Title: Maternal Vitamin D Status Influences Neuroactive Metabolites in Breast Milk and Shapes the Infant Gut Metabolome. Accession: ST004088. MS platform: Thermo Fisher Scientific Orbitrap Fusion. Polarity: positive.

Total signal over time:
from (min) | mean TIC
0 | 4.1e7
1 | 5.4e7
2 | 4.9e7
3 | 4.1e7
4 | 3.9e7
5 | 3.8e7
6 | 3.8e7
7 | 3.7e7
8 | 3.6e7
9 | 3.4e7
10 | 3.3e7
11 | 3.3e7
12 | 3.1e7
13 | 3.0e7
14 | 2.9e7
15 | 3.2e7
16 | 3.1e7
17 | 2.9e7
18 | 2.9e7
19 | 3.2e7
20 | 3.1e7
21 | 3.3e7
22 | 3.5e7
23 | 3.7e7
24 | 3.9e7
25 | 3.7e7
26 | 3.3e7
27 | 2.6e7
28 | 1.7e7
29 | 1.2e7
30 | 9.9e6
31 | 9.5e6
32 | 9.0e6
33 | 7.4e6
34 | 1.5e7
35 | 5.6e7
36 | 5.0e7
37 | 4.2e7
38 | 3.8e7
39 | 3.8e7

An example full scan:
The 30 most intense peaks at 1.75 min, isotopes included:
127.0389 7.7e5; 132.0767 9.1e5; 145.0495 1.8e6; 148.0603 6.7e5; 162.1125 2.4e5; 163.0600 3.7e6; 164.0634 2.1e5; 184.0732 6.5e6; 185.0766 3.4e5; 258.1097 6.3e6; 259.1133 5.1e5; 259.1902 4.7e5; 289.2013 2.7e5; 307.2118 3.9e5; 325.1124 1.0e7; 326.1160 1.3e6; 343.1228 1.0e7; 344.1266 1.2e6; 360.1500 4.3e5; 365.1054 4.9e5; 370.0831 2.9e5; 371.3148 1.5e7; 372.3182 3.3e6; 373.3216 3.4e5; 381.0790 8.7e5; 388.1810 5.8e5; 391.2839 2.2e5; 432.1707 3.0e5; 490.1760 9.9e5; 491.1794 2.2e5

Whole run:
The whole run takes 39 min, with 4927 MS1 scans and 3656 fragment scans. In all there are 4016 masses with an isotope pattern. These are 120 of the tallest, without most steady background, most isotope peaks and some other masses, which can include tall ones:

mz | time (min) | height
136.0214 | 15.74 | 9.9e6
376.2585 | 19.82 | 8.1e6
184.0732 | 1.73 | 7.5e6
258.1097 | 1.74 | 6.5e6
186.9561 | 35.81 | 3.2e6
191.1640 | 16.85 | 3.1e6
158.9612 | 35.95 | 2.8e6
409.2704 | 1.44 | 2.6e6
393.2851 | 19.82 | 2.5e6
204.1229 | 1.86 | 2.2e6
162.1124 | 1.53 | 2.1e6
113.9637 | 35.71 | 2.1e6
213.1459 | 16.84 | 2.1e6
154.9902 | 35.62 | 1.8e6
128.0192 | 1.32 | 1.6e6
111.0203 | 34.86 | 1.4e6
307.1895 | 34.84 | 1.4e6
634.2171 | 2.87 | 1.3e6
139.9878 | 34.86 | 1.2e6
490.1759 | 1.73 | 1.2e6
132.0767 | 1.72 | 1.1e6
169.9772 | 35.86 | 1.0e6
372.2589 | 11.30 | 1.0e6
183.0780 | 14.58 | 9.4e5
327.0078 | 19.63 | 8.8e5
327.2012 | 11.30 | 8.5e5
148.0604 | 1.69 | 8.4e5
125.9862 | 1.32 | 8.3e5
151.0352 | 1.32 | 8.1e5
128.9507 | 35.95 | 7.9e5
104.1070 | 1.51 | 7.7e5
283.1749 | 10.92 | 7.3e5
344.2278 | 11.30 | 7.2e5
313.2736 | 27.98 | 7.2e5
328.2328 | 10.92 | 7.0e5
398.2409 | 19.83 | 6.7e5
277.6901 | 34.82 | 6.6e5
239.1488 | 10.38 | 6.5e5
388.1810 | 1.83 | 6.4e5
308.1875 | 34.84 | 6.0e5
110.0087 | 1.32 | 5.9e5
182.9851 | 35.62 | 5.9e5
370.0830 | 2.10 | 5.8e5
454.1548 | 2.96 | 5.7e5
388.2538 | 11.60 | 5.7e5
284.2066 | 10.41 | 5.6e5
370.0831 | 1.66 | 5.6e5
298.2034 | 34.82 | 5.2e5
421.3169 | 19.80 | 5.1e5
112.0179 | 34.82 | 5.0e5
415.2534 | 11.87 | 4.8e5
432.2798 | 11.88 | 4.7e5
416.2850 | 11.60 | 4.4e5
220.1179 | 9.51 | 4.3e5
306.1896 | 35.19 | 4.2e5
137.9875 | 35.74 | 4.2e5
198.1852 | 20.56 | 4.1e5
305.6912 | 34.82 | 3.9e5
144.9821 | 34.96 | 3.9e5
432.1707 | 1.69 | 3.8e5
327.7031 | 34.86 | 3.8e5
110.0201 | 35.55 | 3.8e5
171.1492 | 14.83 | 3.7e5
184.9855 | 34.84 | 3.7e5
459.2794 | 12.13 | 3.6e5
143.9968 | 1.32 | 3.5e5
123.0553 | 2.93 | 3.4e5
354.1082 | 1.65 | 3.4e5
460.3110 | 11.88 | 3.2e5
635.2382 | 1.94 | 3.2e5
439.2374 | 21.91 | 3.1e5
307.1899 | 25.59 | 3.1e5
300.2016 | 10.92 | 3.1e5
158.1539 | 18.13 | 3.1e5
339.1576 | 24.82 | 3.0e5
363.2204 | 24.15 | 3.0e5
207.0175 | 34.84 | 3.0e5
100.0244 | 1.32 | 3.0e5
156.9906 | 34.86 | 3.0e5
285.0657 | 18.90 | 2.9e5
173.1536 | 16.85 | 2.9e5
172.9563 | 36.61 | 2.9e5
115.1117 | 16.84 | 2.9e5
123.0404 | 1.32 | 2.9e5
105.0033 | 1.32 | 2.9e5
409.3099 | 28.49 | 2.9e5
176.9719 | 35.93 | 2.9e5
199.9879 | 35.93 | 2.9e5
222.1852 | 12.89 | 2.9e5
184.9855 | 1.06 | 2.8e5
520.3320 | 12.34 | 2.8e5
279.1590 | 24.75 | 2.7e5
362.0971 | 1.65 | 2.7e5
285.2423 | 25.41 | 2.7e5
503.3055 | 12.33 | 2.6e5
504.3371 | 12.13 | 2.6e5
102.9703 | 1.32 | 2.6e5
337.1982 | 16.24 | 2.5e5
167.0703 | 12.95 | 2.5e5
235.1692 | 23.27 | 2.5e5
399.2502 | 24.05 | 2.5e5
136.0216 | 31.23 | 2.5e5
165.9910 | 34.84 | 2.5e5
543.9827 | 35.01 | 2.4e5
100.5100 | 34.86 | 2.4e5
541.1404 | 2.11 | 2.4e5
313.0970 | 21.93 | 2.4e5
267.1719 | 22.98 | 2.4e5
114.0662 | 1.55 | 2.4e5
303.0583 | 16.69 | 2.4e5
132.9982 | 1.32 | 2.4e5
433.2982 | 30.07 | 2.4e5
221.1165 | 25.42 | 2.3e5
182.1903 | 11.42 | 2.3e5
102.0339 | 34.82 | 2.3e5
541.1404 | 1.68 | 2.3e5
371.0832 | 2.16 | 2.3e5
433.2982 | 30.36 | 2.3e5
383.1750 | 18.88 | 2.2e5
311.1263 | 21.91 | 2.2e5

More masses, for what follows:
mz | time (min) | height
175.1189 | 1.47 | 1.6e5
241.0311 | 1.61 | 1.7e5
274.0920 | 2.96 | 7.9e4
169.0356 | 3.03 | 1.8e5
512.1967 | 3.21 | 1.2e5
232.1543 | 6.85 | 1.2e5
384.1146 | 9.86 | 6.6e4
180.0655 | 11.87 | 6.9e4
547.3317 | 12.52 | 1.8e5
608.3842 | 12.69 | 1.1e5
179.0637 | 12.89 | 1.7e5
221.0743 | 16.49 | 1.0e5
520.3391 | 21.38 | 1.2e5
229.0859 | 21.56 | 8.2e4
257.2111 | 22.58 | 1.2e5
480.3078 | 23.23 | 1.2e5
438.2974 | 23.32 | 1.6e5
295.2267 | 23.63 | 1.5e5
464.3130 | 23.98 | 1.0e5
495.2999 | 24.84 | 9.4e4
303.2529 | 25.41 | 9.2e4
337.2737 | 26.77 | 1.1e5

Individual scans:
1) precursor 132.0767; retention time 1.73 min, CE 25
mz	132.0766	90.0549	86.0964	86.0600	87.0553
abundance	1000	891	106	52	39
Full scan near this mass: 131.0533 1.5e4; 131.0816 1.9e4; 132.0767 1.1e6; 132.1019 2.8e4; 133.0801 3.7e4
Likely Creatine, CN(CC(=O)O)C(=N)N (C4H9N3O2, [M+H]+). Class: Carboxylic acids and derivatives.
Fragment ions:
87.0553 C3H7N2O+ (loss of CH3NO)
90.0549 C3H8NO2+ (loss of CH2N2)
132.0766 C4H10N3O2+ (precursor)
Ranked candidates for C4H9N3O2 [M+H]+:
Creatine, CN(CC(=O)O)C(=N)N, p=88%
something else, p=12%

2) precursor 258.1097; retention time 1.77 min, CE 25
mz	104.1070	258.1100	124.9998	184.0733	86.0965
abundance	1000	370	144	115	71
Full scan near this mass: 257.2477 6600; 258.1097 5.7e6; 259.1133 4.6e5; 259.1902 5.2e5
Level 2: Glycero-3-phosphocholine | C8H20NO6P | [M+H]+ | C[N+](C)(C)CCOP(=O)([O-])OCC(O)CO. Compound class: Lipids and lipid-like molecules > Glycerophospholipids.
Fragment ions:
86.0965 C5H12N+ (loss of C3H9O6P)
104.1070 C5H14NO+ (loss of C3H7O5P)
124.9998 C2H6O4P+ (loss of C6H15NO2)
184.0733 C5H15NO4P+ (loss of C3H6O2)
258.1100 C8H21NO6P+ (precursor)

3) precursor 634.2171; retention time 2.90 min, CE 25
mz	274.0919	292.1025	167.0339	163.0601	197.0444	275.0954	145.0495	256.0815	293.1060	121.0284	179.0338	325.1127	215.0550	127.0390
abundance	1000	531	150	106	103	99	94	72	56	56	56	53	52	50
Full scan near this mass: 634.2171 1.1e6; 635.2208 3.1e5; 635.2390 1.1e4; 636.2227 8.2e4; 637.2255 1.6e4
[M+H]+ of C23H39NO19: Glycan 3'-Sialyllactose, CC(=O)NC1C(O)CC(OC2C(O)C(CO)OC(OC3C(CO)OC(O)C(O)C3O)C2O)(C(=O)O)OC1C(O)C(O)CO, or an isomer much like it.
Fragment ions:
121.0284 C7H5O2+
127.0390 C6H7O3+
145.0495 C6H9O4+
163.0601 C6H11O5+
167.0339 C8H7O4+
179.0338 C9H7O4+
197.0444 C9H9O5+
215.0550 C9H11O6+
256.0815 C11H14NO6+
274.0919 C11H16NO7+
292.1025 C11H18NO8+
325.1127 C12H21O10+
Ranked candidates for C23H39NO19 [M+H]+:
Glycan 3'-Sialyllactose, CC(=O)NC1C(O)CC(OC2C(O)C(CO)OC(OC3C(CO)OC(O)C(O)C3O)C2O)(C(=O)O)OC1C(O)C(O)CO, p=15%
3'-Sialyllactose, CC(=O)NC1C(O)CC(OC2C(O)C(CO)OC(OC(C(O)CO)C(O)C(O)C=O)C2O)(C(=O)O)OC1C(O)C(O)CO, p=7%
Glycan 6'-Sialyllactose, CC(=O)NC1C(O)CC(OCC2OC(OC3C(CO)OC(O)C(O)C3O)C(O)C(O)C2O)(C(=O)O)OC1C(O)C(O)CO, p=6%
CC(=O)NC1C(O)CC(OC2C(O)C(CO)OC(OC3C(O)C(O)OC(CO)C3O)C2O)(C(=O)O)OC1C(O)C(O)CO, p=3%
CC(=O)NC1C(O)CC(OCC2OC(OC(C(O)CO)C(O)C(O)C=O)C(O)C(O)C2O)(C(=O)O)OC1C(O)C(O)CO, p=3%
something else, p=66%

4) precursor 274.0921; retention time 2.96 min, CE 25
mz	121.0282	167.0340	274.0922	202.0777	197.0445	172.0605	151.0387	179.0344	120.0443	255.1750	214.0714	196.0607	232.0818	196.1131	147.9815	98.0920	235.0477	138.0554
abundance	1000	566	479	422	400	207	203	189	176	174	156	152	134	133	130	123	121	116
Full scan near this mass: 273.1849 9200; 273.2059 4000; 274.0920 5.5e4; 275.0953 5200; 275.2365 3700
Tentatively N-acetylneuraminate, CC(=O)NC1C(O)CC(O)(C(=O)O)OC1C(O)C(O)CO (C11H19NO9, [M+H-2H2O]+). Class: Organooxygen compounds.
Fragment ions:
120.0443 C7H6NO+ (loss of C4H10O6)
121.0282 C7H5O2+ (loss of C4H11NO5)
138.0554 C7H8NO2+ (loss of C4H8O5)
151.0387 C8H7O3+ (loss of C3H9NO4)
167.0340 C8H7O4+ (loss of C3H9NO3)
172.0605 C7H10NO4+ (loss of C4H6O3)
179.0344 C9H7O4+
196.0607 C9H10NO4+ (loss of C2H6O3)
197.0445 C9H9O5+ (loss of C2H7NO2)
214.0714 C9H12NO5+ (loss of C2H4O2)
232.0818 C9H14NO6+ (loss of C2H2O)
274.0922 C11H16NO7+ (precursor)
Ranked candidates:
N-acetylneuraminate, CC(=O)NC1C(O)CC(O)(C(=O)O)OC1C(O)C(O)CO as [M+H-2H2O]+, p=58%
5-N-Acetyl-2-deoxy-2,3-didehydro-neuraminic acid, CC(=O)NC1C(O)C=C(C(=O)O)OC1C(O)C(O)CO as [M+H-H2O]+, p=18%
CC(=O)NC1C2CC(O)(OC1C(O)C(O)CO)C(=O)O2 as [M+H-H2O]+, p=4%
something else, p=20%

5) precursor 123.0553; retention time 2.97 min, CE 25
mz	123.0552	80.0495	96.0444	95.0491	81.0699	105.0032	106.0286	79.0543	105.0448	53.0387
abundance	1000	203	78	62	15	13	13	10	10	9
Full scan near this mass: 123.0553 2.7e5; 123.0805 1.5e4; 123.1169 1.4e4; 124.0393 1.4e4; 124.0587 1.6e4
Likely Nicotinamide, NC(=O)c1cccnc1 (C6H6N2O, [M+H]+). Class: Pyridines and derivatives.
Fragment ions:
53.0387 C4H5+ (loss of C2H2N2O)
80.0495 C5H6N+ (loss of HNCO)
96.0444 C5H6NO+ (loss of HCN)
105.0448 C6H5N2+ (loss of H2O)
106.0286 C6H4NO+ (loss of NH3)
123.0552 C6H7N2O+ (precursor)
Ranked candidates for C6H6N2O [M+H]+:
Nicotinamide, NC(=O)c1cccnc1, p=82%
something else, p=18%

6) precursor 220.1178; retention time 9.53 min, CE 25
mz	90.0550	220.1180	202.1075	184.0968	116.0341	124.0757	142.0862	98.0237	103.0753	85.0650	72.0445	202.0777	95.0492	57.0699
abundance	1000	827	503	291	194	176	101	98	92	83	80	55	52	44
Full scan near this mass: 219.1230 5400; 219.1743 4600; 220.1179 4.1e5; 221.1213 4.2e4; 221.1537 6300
[M+H]+ of pantothenic acid (C9H17NO5); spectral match. CC(C)(CO)C(O)C(=O)NCCC(=O)O. Class: Organic oxygen compounds > Organooxygen compounds.
Fragment ions:
57.0699 C4H9+ (loss of C5H9NO5)
72.0445 C3H6NO+ (loss of C6H12O4)
85.0650 C5H9O+ (loss of C4H9NO4)
90.0550 C3H8NO2+ (loss of C6H10O3)
95.0492 C6H7O+
98.0237 C4H4NO2+
103.0753 C5H11O2+ (loss of C4H7NO3)
116.0341 C4H6NO3+ (loss of C5H12O2)
124.0757 C7H10NO+
142.0862 C7H12NO2+ (loss of C2H6O3)
184.0968 C9H14NO3+ (loss of 2 H2O)
202.1075 C9H16NO4+ (loss of H2O)
220.1180 C9H18NO5+ (precursor)

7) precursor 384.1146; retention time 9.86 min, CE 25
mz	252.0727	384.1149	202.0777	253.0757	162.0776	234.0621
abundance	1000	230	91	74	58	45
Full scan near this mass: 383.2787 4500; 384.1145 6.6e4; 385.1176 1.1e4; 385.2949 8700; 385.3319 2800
Likely S-N6-succinyladenosine, O=C(O)CC(Nc1ncnc2c1ncn2C1OC(CO)C(O)C1O)C(=O)O (C14H17N5O8, [M+H]+). Class: Purine nucleosides.
Fragment ions:
162.0776 C7H8N5+
234.0621 C9H8N5O3+ (loss of C5H10O5)
252.0727 C9H10N5O4+ (loss of C5H8O4)
384.1149 C14H18N5O8+ (precursor)
Ranked candidates for C14H17N5O8 [M+H]+:
S-N6-succinyladenosine, O=C(O)CC(Nc1ncnc2c1ncn2C1OC(CO)C(O)C1O)C(=O)O, p=89%
something else, p=11%

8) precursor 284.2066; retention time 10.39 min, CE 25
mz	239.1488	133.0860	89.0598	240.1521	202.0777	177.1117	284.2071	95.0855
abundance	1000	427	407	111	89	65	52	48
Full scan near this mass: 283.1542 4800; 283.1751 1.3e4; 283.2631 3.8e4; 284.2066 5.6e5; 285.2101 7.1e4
Tentatively 3,6,9,12,15-Pentaoxaheptadecan-1-ol, CCOCCOCCOCCOCCOCCO (C12H26O6, [M+NH4]+). Class: Organooxygen compounds.
Fragment ions:
89.0598 C4H9O2+
95.0855 C7H11+
133.0860 C6H13O3+
239.1488 C10H23O6+ (loss of C2H7N)
284.2071 C12H30NO6+ (precursor)
Ranked candidates for C12H26O6 [M+NH4]+:
3,6,9,12,15-Pentaoxaheptadecan-1-ol, CCOCCOCCOCCOCCOCCO, p=53%
something else, p=47%

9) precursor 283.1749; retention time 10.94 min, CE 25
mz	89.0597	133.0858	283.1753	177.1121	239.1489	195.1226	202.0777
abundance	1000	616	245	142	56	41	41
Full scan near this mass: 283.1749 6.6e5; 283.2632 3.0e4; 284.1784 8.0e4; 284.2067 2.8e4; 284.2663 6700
Hexaethylene glycol, C12H26O7, [M+H]+, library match (level 2). SMILES OCCOCCOCCOCCOCCOCCO. Class: Organooxygen compounds.
Fragment ions:
89.0597 C4H9O2+ (loss of C8H18O5)
133.0858 C6H13O3+ (loss of C6H14O4)
177.1121 C8H17O4+ (loss of C4H10O3)
195.1226 C8H19O5+ (loss of C4H8O2)
239.1489 C10H23O6+ (loss of C2H4O)
283.1753 C12H27O7+ (precursor)

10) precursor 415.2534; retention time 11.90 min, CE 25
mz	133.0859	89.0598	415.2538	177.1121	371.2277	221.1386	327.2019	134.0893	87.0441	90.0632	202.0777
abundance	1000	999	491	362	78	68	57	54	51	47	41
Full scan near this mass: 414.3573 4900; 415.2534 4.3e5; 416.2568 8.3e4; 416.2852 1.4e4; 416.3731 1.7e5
[M+H]+, C18H38O10, O(CCO)CCOCCOCCOCCOCCOCCOCCOCCO, Nonaethylene glycol [level 2]. Class: Organic oxygen compounds > Organooxygen compounds.
Fragment ions:
87.0441 C4H7O2+
89.0598 C4H9O2+
133.0859 C6H13O3+
177.1121 C8H17O4+
221.1386 C10H21O5+ (loss of C8H18O5)
327.2019 C14H31O8+ (loss of C4H8O2)
371.2277 C16H35O9+ (loss of C2H4O)
415.2538 C18H39O10+ (precursor)

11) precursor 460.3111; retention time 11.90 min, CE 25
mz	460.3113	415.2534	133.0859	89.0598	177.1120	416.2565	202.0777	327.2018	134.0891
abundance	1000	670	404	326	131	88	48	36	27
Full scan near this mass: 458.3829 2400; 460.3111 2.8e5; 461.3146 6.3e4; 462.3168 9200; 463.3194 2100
Tentatively PEG-10EO, CCOCCOCCOCCOCCOCCOCCOCCOCCOCCO (C20H42O10, [M+NH4]+). Class: Organooxygen compounds.
Fragment ions:
89.0598 C4H9O2+
133.0859 C6H13O3+
177.1120 C8H17O4+
327.2018 C14H31O8+ (loss of C6H15NO2)
415.2534 C18H39O10+ (loss of C2H7N)
460.3113 C20H46NO10+ (precursor)
Ranked candidates for C20H42O10 [M+NH4]+:
PEG-10EO, CCOCCOCCOCCOCCOCCOCCOCCOCCOCCO, p=53%
something else, p=47%

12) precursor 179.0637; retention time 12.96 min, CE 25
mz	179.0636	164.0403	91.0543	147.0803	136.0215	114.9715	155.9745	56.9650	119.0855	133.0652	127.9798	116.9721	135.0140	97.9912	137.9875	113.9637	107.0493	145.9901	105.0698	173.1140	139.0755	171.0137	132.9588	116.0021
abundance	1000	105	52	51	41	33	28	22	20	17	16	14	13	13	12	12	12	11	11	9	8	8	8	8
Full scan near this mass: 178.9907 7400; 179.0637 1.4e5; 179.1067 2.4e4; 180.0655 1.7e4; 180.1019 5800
Tentatively N,N-dimethyl-1,3-benzothiazol-2-amine, CN(C)c1nc2ccccc2s1 (C9H10N2S, [M+H]+).

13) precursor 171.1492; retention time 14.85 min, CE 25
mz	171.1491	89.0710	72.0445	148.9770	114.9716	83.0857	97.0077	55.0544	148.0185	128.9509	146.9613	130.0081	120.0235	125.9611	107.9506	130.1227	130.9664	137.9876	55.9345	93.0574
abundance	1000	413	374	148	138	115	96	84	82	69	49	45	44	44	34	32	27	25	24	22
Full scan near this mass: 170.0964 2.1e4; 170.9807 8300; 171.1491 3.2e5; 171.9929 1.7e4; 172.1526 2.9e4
Tentatively 3-Cyclohexyl-1,1-dimethylurea, CN(C)C(=O)NC1CCCCC1 (C9H18N2O, [M+H]+).
Fragment ions:
55.0544 C4H7+ (loss of C5H12N2O)
72.0445 C3H6NO+ (loss of C6H13N)
83.0857 C6H11+ (loss of C3H8N2O)
89.0710 C3H9N2O+ (loss of C6H10)
130.1227 C7H16NO+ (loss of C2H3N)
171.1491 C9H19N2O+ (precursor)
Ranked candidates for C9H18N2O [M+H]+:
3-Cyclohexyl-1,1-dimethylurea, CN(C)C(=O)NC1CCCCC1, p=52%
something else, p=48%

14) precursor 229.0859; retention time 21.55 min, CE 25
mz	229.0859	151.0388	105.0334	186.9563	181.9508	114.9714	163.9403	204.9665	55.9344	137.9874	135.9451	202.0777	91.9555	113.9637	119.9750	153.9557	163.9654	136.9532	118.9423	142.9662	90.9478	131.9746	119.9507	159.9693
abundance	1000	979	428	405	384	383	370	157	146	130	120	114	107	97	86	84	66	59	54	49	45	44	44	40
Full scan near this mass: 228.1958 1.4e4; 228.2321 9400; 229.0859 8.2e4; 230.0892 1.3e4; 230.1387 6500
Likely oxybenzone, COc1ccc(C(=O)c2ccccc2)c(O)c1 or a close isomer (C14H12O3, [M+H]+).

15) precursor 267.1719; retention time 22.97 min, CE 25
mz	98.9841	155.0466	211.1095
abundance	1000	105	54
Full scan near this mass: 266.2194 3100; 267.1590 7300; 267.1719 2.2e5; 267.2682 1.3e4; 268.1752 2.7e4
[M+H]+ of C12H27O4P: Tributyl phosphate, CCCCOP(=O)(OCCCC)OCCCC, or an isomer much like it. Class: Organic phosphoric acids and derivatives.
Fragment ions:
98.9841 H4O4P+ (loss of C12H24)
155.0466 C4H12O4P+ (loss of C8H16)
211.1095 C8H20O4P+ (loss of C4H8)
Ranked candidates for C12H27O4P [M+H]+:
Tributyl phosphate, CCCCOP(=O)(OCCCC)OCCCC, p=46%
something else, p=54%

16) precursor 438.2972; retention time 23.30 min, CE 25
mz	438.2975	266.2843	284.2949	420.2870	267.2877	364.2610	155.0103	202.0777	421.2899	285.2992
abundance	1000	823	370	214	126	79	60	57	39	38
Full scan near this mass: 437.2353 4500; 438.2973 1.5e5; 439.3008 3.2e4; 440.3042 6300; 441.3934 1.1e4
[M+H]+ of C21H44NO6P. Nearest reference: LPE O-16:1; the fit is partial. The chain is known only by its carbons and double bonds. Class: ether lysophosphatidylethanolamine.
Fragment ions:
155.0103 C3H8O5P+
266.2843 C18H36N+ (loss of C3H9O6P)
284.2949 C18H38NO+ (loss of C3H7O5P)
364.2610 C18H39NO4P+ (loss of C3H6O2)
420.2870 C21H43NO5P+ (loss of H2O)
438.2975 C21H45NO6P+ (precursor)

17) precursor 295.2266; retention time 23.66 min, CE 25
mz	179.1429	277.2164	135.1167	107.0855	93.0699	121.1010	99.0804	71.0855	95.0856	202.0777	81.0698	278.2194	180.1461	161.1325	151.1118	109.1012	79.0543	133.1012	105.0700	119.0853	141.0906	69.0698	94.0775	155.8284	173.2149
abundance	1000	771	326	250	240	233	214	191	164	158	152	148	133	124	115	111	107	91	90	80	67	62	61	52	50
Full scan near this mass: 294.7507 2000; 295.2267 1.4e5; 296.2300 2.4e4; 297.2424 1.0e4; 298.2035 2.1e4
[M+H]+ of C18H30O3. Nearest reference: FA 18:3;O; the fit is partial. Only the carbons, unsaturation and extra oxygens of the chain are known. Compound class: fatty acid.
Fragment ions:
69.0698 C5H9+
71.0855 C5H11+
79.0543 C6H7+
81.0698 C6H9+
93.0699 C7H9+
95.0856 C7H11+
99.0804 C6H11O+ (loss of C12H20O2)
105.0700 C8H9+ (loss of C10H22O3)
107.0855 C8H11+ (loss of C10H20O3)
109.1012 C8H13+ (loss of C10H18O3)
119.0853 C9H11+ (loss of C9H20O3)
121.1010 C9H13+ (loss of C9H18O3)
133.1012 C10H13+ (loss of C8H18O3)
135.1167 C10H15+ (loss of C8H16O3)
141.0906 C8H13O2+ (loss of C10H18O)
151.1118 C10H15O+ (loss of C8H16O2)
161.1325 C12H17+ (loss of C6H14O3)
179.1429 C12H19O+ (loss of C6H12O2)
277.2164 C18H29O2+ (loss of H2O)

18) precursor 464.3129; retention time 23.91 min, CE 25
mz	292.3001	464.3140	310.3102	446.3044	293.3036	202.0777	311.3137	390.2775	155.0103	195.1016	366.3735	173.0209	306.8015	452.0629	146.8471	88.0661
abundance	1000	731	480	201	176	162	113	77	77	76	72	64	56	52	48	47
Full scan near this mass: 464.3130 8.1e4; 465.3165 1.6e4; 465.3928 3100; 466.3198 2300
C23H46NO6P, [M+H]+: LPE O-18:2 or an isomer (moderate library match). Compound class: ether lysophosphatidylethanolamine.
Fragment ions:
155.0103 C3H8O5P+
173.0209 C3H10O6P+
292.3001 C20H38N+ (loss of C3H9O6P)
310.3102 C20H40NO+ (loss of C3H7O5P)
390.2775 C20H41NO4P+ (loss of C3H6O2)
446.3044 C23H45NO5P+ (loss of H2O)
464.3140 C23H47NO6P+ (precursor)

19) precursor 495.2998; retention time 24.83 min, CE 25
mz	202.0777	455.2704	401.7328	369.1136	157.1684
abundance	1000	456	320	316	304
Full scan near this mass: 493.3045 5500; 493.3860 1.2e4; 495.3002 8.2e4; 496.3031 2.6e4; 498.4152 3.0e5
Tentatively Cc1ccc(-c2ccc3c(c2)C=C(C(=O)Nc2ccc(C[N+](C)(C)C4CCOCC4)cc2)CCC3)cc1 (C33H39N2O2, [M]+). A better scan would help confirm this.
Fragment ions:
455.2704 C30H35N2O2+ (loss of C3H4)
Ranked candidates for C33H39N2O2 [M]+:
Cc1ccc(-c2ccc3c(c2)C=C(C(=O)Nc2ccc(C[N+](C)(C)C4CCOCC4)cc2)CCC3)cc1, p=66%
something else, p=34%

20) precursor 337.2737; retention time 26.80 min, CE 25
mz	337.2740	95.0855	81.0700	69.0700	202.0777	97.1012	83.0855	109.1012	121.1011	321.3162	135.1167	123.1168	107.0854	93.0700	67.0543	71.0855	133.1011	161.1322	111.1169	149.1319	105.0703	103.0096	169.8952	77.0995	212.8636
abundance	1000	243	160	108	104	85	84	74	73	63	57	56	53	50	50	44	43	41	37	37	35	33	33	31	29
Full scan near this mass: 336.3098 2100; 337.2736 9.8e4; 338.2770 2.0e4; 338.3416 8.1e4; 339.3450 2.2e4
Tentatively the lipid MG 18:2 (C21H38O4, [M+H-H2O]+).
Fragment ions:
67.0543 C5H7+
69.0700 C5H9+
71.0855 C5H11+
81.0700 C6H9+
83.0855 C6H11+
93.0700 C7H9+
95.0855 C7H11+
97.1012 C7H13+
105.0703 C8H9+
107.0854 C8H11+
109.1012 C8H13+
111.1169 C8H15+
121.1011 C9H13+
123.1168 C9H15+
133.1011 C10H13+
135.1167 C10H15+
149.1319 C11H17+ (loss of C10H20O3)
161.1322 C12H17+ (loss of C9H20O3)
337.2740 C21H37O3+ (precursor)

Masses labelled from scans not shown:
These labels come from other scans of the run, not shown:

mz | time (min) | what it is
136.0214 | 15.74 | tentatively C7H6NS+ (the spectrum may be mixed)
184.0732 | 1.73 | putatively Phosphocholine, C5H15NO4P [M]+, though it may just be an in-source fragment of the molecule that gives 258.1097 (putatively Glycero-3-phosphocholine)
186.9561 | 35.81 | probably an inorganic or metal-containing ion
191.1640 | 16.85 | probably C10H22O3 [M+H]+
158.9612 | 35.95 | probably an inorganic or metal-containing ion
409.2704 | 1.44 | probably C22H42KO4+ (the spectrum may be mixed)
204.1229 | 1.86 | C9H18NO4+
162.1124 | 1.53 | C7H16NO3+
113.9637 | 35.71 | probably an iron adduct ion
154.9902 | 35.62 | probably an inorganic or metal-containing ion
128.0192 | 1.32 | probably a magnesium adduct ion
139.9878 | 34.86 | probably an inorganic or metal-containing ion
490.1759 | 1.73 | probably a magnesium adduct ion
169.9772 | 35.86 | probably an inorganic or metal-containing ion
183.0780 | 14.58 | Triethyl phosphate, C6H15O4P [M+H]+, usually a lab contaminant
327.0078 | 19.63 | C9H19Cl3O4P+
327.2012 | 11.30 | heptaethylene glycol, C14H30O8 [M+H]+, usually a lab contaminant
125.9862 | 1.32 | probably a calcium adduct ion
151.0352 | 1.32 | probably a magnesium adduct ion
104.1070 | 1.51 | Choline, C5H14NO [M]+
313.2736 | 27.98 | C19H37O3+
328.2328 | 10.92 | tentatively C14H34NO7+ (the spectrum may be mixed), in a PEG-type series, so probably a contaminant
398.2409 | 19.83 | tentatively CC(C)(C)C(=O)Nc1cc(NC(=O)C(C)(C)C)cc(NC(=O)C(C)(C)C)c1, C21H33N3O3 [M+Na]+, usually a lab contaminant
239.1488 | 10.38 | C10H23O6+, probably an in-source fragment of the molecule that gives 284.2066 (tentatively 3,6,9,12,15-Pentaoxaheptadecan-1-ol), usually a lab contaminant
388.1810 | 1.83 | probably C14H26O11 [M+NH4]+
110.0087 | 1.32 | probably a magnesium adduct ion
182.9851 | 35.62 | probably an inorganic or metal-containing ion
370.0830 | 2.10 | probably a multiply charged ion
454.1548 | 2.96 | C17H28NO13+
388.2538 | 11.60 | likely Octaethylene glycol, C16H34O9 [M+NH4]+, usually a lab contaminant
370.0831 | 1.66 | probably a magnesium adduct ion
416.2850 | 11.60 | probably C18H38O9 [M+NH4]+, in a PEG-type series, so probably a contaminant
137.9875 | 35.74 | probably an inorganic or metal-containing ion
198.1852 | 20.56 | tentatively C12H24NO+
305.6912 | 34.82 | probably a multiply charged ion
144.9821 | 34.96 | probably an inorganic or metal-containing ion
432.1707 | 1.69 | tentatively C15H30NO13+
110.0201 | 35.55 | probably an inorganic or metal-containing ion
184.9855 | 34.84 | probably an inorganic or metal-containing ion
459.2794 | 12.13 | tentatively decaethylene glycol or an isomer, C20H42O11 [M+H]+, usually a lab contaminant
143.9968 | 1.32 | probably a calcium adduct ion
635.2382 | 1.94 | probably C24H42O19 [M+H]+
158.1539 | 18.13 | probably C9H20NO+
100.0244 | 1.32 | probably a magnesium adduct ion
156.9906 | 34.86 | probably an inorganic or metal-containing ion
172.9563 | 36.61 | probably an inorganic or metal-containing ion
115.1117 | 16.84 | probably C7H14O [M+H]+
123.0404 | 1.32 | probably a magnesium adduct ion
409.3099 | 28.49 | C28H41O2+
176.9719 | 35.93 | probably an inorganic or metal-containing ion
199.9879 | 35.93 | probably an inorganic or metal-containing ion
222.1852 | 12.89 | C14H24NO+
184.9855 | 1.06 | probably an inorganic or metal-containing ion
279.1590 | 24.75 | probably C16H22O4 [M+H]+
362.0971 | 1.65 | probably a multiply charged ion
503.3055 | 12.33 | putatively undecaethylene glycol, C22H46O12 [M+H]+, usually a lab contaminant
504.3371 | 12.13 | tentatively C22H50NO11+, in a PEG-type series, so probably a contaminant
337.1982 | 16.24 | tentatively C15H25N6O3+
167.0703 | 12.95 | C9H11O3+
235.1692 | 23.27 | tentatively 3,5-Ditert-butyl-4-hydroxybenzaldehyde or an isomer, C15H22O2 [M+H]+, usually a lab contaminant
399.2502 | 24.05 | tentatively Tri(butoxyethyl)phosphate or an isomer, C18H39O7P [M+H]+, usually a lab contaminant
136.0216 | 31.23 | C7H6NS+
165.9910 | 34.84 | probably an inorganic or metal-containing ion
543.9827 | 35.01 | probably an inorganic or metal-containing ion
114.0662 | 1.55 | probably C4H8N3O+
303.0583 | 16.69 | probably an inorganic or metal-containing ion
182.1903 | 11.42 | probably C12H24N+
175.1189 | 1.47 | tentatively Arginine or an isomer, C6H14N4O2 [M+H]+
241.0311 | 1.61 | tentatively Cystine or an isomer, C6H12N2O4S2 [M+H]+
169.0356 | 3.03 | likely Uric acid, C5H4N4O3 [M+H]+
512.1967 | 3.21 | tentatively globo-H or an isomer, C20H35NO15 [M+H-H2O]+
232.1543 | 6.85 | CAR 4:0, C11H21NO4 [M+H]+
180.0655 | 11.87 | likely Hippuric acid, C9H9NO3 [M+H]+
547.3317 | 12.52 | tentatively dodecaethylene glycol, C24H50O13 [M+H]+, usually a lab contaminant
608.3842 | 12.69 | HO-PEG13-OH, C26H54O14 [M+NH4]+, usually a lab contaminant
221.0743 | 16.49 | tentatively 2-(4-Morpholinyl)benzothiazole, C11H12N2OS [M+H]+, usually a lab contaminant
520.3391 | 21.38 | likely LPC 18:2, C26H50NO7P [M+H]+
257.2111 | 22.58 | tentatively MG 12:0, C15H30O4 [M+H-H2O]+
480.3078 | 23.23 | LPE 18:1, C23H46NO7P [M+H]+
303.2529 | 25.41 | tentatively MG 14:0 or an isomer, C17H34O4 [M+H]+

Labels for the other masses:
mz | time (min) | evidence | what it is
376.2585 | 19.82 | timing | probably [M+H]+ of the molecule that gives 398.2409 (C21H33N3O3), usually a lab contaminant
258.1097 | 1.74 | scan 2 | putatively Glycero-3-phosphocholine, C8H20NO6P [M+H]+
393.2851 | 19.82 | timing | probably [M+NH4]+ of the molecule that gives 398.2409 (C21H33N3O3), usually a lab contaminant
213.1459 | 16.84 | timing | probably [M+Na]+ of the molecule that gives 191.1640 (C10H22O3)
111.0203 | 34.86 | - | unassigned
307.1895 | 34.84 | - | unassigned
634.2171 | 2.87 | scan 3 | Glycan 3'-Sialyllactose or an isomer, C23H39NO19 [M+H]+
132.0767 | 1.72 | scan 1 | likely Creatine, C4H9N3O2 [M+H]+
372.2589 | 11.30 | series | probably a PEG-type polymer or detergent, one of a series with steps of C2H4O
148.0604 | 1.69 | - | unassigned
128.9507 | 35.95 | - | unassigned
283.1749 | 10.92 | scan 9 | putatively Hexaethylene glycol, C12H26O7 [M+H]+, usually a lab contaminant
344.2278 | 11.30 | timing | probably [M+NH4]+ of the molecule that gives 327.2012 (heptaethylene glycol), usually a lab contaminant
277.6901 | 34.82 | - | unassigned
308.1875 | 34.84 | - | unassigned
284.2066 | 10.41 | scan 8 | tentatively 3,6,9,12,15-Pentaoxaheptadecan-1-ol, C12H26O6 [M+NH4]+, usually a lab contaminant
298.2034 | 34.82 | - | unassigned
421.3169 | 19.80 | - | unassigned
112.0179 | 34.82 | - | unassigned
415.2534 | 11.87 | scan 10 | putatively Nonaethylene glycol, C18H38O10 [M+H]+, usually a lab contaminant
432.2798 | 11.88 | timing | probably [M+NH4]+ of the molecule that gives 415.2534 (putatively Nonaethylene glycol), usually a lab contaminant
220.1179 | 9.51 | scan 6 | putatively pantothenic acid, C9H17NO5 [M+H]+
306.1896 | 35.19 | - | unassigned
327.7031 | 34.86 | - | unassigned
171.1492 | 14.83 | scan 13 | tentatively 3-Cyclohexyl-1,1-dimethylurea, C9H18N2O [M+H]+
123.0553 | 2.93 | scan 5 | likely Nicotinamide, C6H6N2O [M+H]+
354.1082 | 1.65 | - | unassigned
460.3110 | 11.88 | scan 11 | tentatively PEG-10EO, C20H42O10 [M+NH4]+, usually a lab contaminant
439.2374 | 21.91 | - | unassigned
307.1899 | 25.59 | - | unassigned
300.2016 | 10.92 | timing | probably [M+NH4]+ of the molecule that gives 283.1749 (putatively Hexaethylene glycol), usually a lab contaminant
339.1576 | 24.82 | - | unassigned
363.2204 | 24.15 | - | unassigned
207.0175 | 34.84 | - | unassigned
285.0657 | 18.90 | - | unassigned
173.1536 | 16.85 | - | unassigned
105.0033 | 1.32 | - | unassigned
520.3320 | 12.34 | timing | probably [M+NH4]+ of the molecule that gives 503.3055 (putatively undecaethylene glycol), usually a lab contaminant
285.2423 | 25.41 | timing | probably [M+H-H2O]+ of the molecule that gives 303.2529 (tentatively MG 14:0 or an isomer)
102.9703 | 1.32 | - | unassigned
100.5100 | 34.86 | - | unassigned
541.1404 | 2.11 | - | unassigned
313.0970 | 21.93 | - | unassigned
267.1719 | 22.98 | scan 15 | Tributyl phosphate or an isomer, C12H27O4P [M+H]+, usually a lab contaminant
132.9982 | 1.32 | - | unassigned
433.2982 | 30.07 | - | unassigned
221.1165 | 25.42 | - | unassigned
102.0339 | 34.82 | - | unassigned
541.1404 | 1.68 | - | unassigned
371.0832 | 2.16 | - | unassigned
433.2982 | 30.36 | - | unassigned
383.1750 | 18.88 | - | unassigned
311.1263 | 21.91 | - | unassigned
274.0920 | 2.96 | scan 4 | tentatively N-acetylneuraminate, C11H19NO9 [M+H-2H2O]+
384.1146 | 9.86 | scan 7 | likely S-N6-succinyladenosine, C14H17N5O8 [M+H]+
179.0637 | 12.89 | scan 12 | tentatively N,N-dimethyl-1,3-benzothiazol-2-amine, C9H10N2S [M+H]+, usually a lab contaminant
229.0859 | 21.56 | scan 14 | likely oxybenzone or an isomer, C14H12O3 [M+H]+
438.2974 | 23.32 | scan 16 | tentatively LPE O-16:1 or an isomer, C21H44NO6P [M+H]+
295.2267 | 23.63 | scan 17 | tentatively FA 18:3;O or an isomer, C18H30O3 [M+H]+
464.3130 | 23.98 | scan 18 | tentatively LPE O-18:2 or an isomer, C23H46NO6P [M+H]+
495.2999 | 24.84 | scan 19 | tentatively Cc1ccc(-c2ccc3c(c2)C=C(C(=O)Nc2ccc(C[N+](C)(C)C4CCOCC4)cc2)CCC3)cc1, C33H39N2O2 [M]+
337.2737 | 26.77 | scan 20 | tentatively MG 18:2, C21H38O4 [M+H-H2O]+

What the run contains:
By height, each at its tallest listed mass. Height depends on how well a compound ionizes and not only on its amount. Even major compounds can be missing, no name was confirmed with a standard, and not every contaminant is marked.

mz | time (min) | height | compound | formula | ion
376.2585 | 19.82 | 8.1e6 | tentatively CC(C)(C)C(=O)Nc1cc(NC(=O)C(C)(C)C)cc(NC(=O)C(C)(C)C)c1, usually a lab contaminant | C21H33N3O3 | probably [M+H]+
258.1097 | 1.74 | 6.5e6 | putatively Glycero-3-phosphocholine | C8H20NO6P | [M+H]+
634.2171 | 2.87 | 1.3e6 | Glycan 3'-Sialyllactose or an isomer | C23H39NO19 | [M+H]+
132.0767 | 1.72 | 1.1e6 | likely Creatine | C4H9N3O2 | [M+H]+
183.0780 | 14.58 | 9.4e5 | Triethyl phosphate, usually a lab contaminant | C6H15O4P | [M+H]+
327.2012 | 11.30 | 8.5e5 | heptaethylene glycol, usually a lab contaminant | C14H30O8 | [M+H]+
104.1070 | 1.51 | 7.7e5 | Choline | C5H14NO | [M]+
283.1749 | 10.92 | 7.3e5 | putatively Hexaethylene glycol, usually a lab contaminant | C12H26O7 | [M+H]+
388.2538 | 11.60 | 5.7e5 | likely Octaethylene glycol, usually a lab contaminant | C16H34O9 | [M+NH4]+
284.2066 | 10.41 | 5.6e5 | tentatively 3,6,9,12,15-Pentaoxaheptadecan-1-ol, usually a lab contaminant | C12H26O6 | [M+NH4]+
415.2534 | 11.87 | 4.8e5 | putatively Nonaethylene glycol, usually a lab contaminant | C18H38O10 | [M+H]+
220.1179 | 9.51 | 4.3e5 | putatively pantothenic acid | C9H17NO5 | [M+H]+
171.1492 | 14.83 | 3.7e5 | tentatively 3-Cyclohexyl-1,1-dimethylurea | C9H18N2O | [M+H]+
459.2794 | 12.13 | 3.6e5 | tentatively decaethylene glycol or an isomer, usually a lab contaminant | C20H42O11 | [M+H]+
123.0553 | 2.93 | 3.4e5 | likely Nicotinamide | C6H6N2O | [M+H]+
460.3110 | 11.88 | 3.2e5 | tentatively PEG-10EO, usually a lab contaminant | C20H42O10 | [M+NH4]+
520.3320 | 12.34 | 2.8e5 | putatively undecaethylene glycol, usually a lab contaminant | C22H46O12 | probably [M+NH4]+
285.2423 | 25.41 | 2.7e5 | tentatively MG 14:0 or an isomer | C17H34O4 | probably [M+H-H2O]+
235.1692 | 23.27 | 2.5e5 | tentatively 3,5-Ditert-butyl-4-hydroxybenzaldehyde or an isomer, usually a lab contaminant | C15H22O2 | [M+H]+
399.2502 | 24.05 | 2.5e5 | tentatively Tri(butoxyethyl)phosphate or an isomer, usually a lab contaminant | C18H39O7P | [M+H]+
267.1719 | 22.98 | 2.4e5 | Tributyl phosphate or an isomer, usually a lab contaminant | C12H27O4P | [M+H]+
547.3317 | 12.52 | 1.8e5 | tentatively dodecaethylene glycol, usually a lab contaminant | C24H50O13 | [M+H]+
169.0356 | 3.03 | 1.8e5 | likely Uric acid | C5H4N4O3 | [M+H]+
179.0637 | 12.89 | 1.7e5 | tentatively N,N-dimethyl-1,3-benzothiazol-2-amine, usually a lab contaminant | C9H10N2S | [M+H]+
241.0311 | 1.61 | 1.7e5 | tentatively Cystine or an isomer | C6H12N2O4S2 | [M+H]+
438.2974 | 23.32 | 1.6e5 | tentatively LPE O-16:1 or an isomer | C21H44NO6P | [M+H]+
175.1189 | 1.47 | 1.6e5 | tentatively Arginine or an isomer | C6H14N4O2 | [M+H]+
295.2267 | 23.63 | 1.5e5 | tentatively FA 18:3;O or an isomer | C18H30O3 | [M+H]+
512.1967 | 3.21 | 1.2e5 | tentatively globo-H or an isomer | C20H35NO15 | [M+H-H2O]+
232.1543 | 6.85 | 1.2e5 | CAR 4:0 | C11H21NO4 | [M+H]+
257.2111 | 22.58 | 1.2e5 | tentatively MG 12:0 | C15H30O4 | [M+H-H2O]+
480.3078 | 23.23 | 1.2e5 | LPE 18:1 | C23H46NO7P | [M+H]+
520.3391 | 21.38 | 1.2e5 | likely LPC 18:2 | C26H50NO7P | [M+H]+
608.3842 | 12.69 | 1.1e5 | HO-PEG13-OH, usually a lab contaminant | C26H54O14 | [M+NH4]+
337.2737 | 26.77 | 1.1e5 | tentatively MG 18:2 | C21H38O4 | [M+H-H2O]+
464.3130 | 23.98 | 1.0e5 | tentatively LPE O-18:2 or an isomer | C23H46NO6P | [M+H]+
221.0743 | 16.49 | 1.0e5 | tentatively 2-(4-Morpholinyl)benzothiazole, usually a lab contaminant | C11H12N2OS | [M+H]+
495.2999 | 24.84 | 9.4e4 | tentatively Cc1ccc(-c2ccc3c(c2)C=C(C(=O)Nc2ccc(C[N+](C)(C)C4CCOCC4)cc2)CCC3)cc1 | C33H39N2O2 | [M]+
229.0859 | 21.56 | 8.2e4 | likely oxybenzone or an isomer | C14H12O3 | [M+H]+
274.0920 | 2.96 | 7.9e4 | tentatively N-acetylneuraminate | C11H19NO9 | [M+H-2H2O]+
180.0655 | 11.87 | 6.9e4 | likely Hippuric acid | C9H9NO3 | [M+H]+
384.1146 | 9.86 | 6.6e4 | likely S-N6-succinyladenosine | C14H17N5O8 | [M+H]+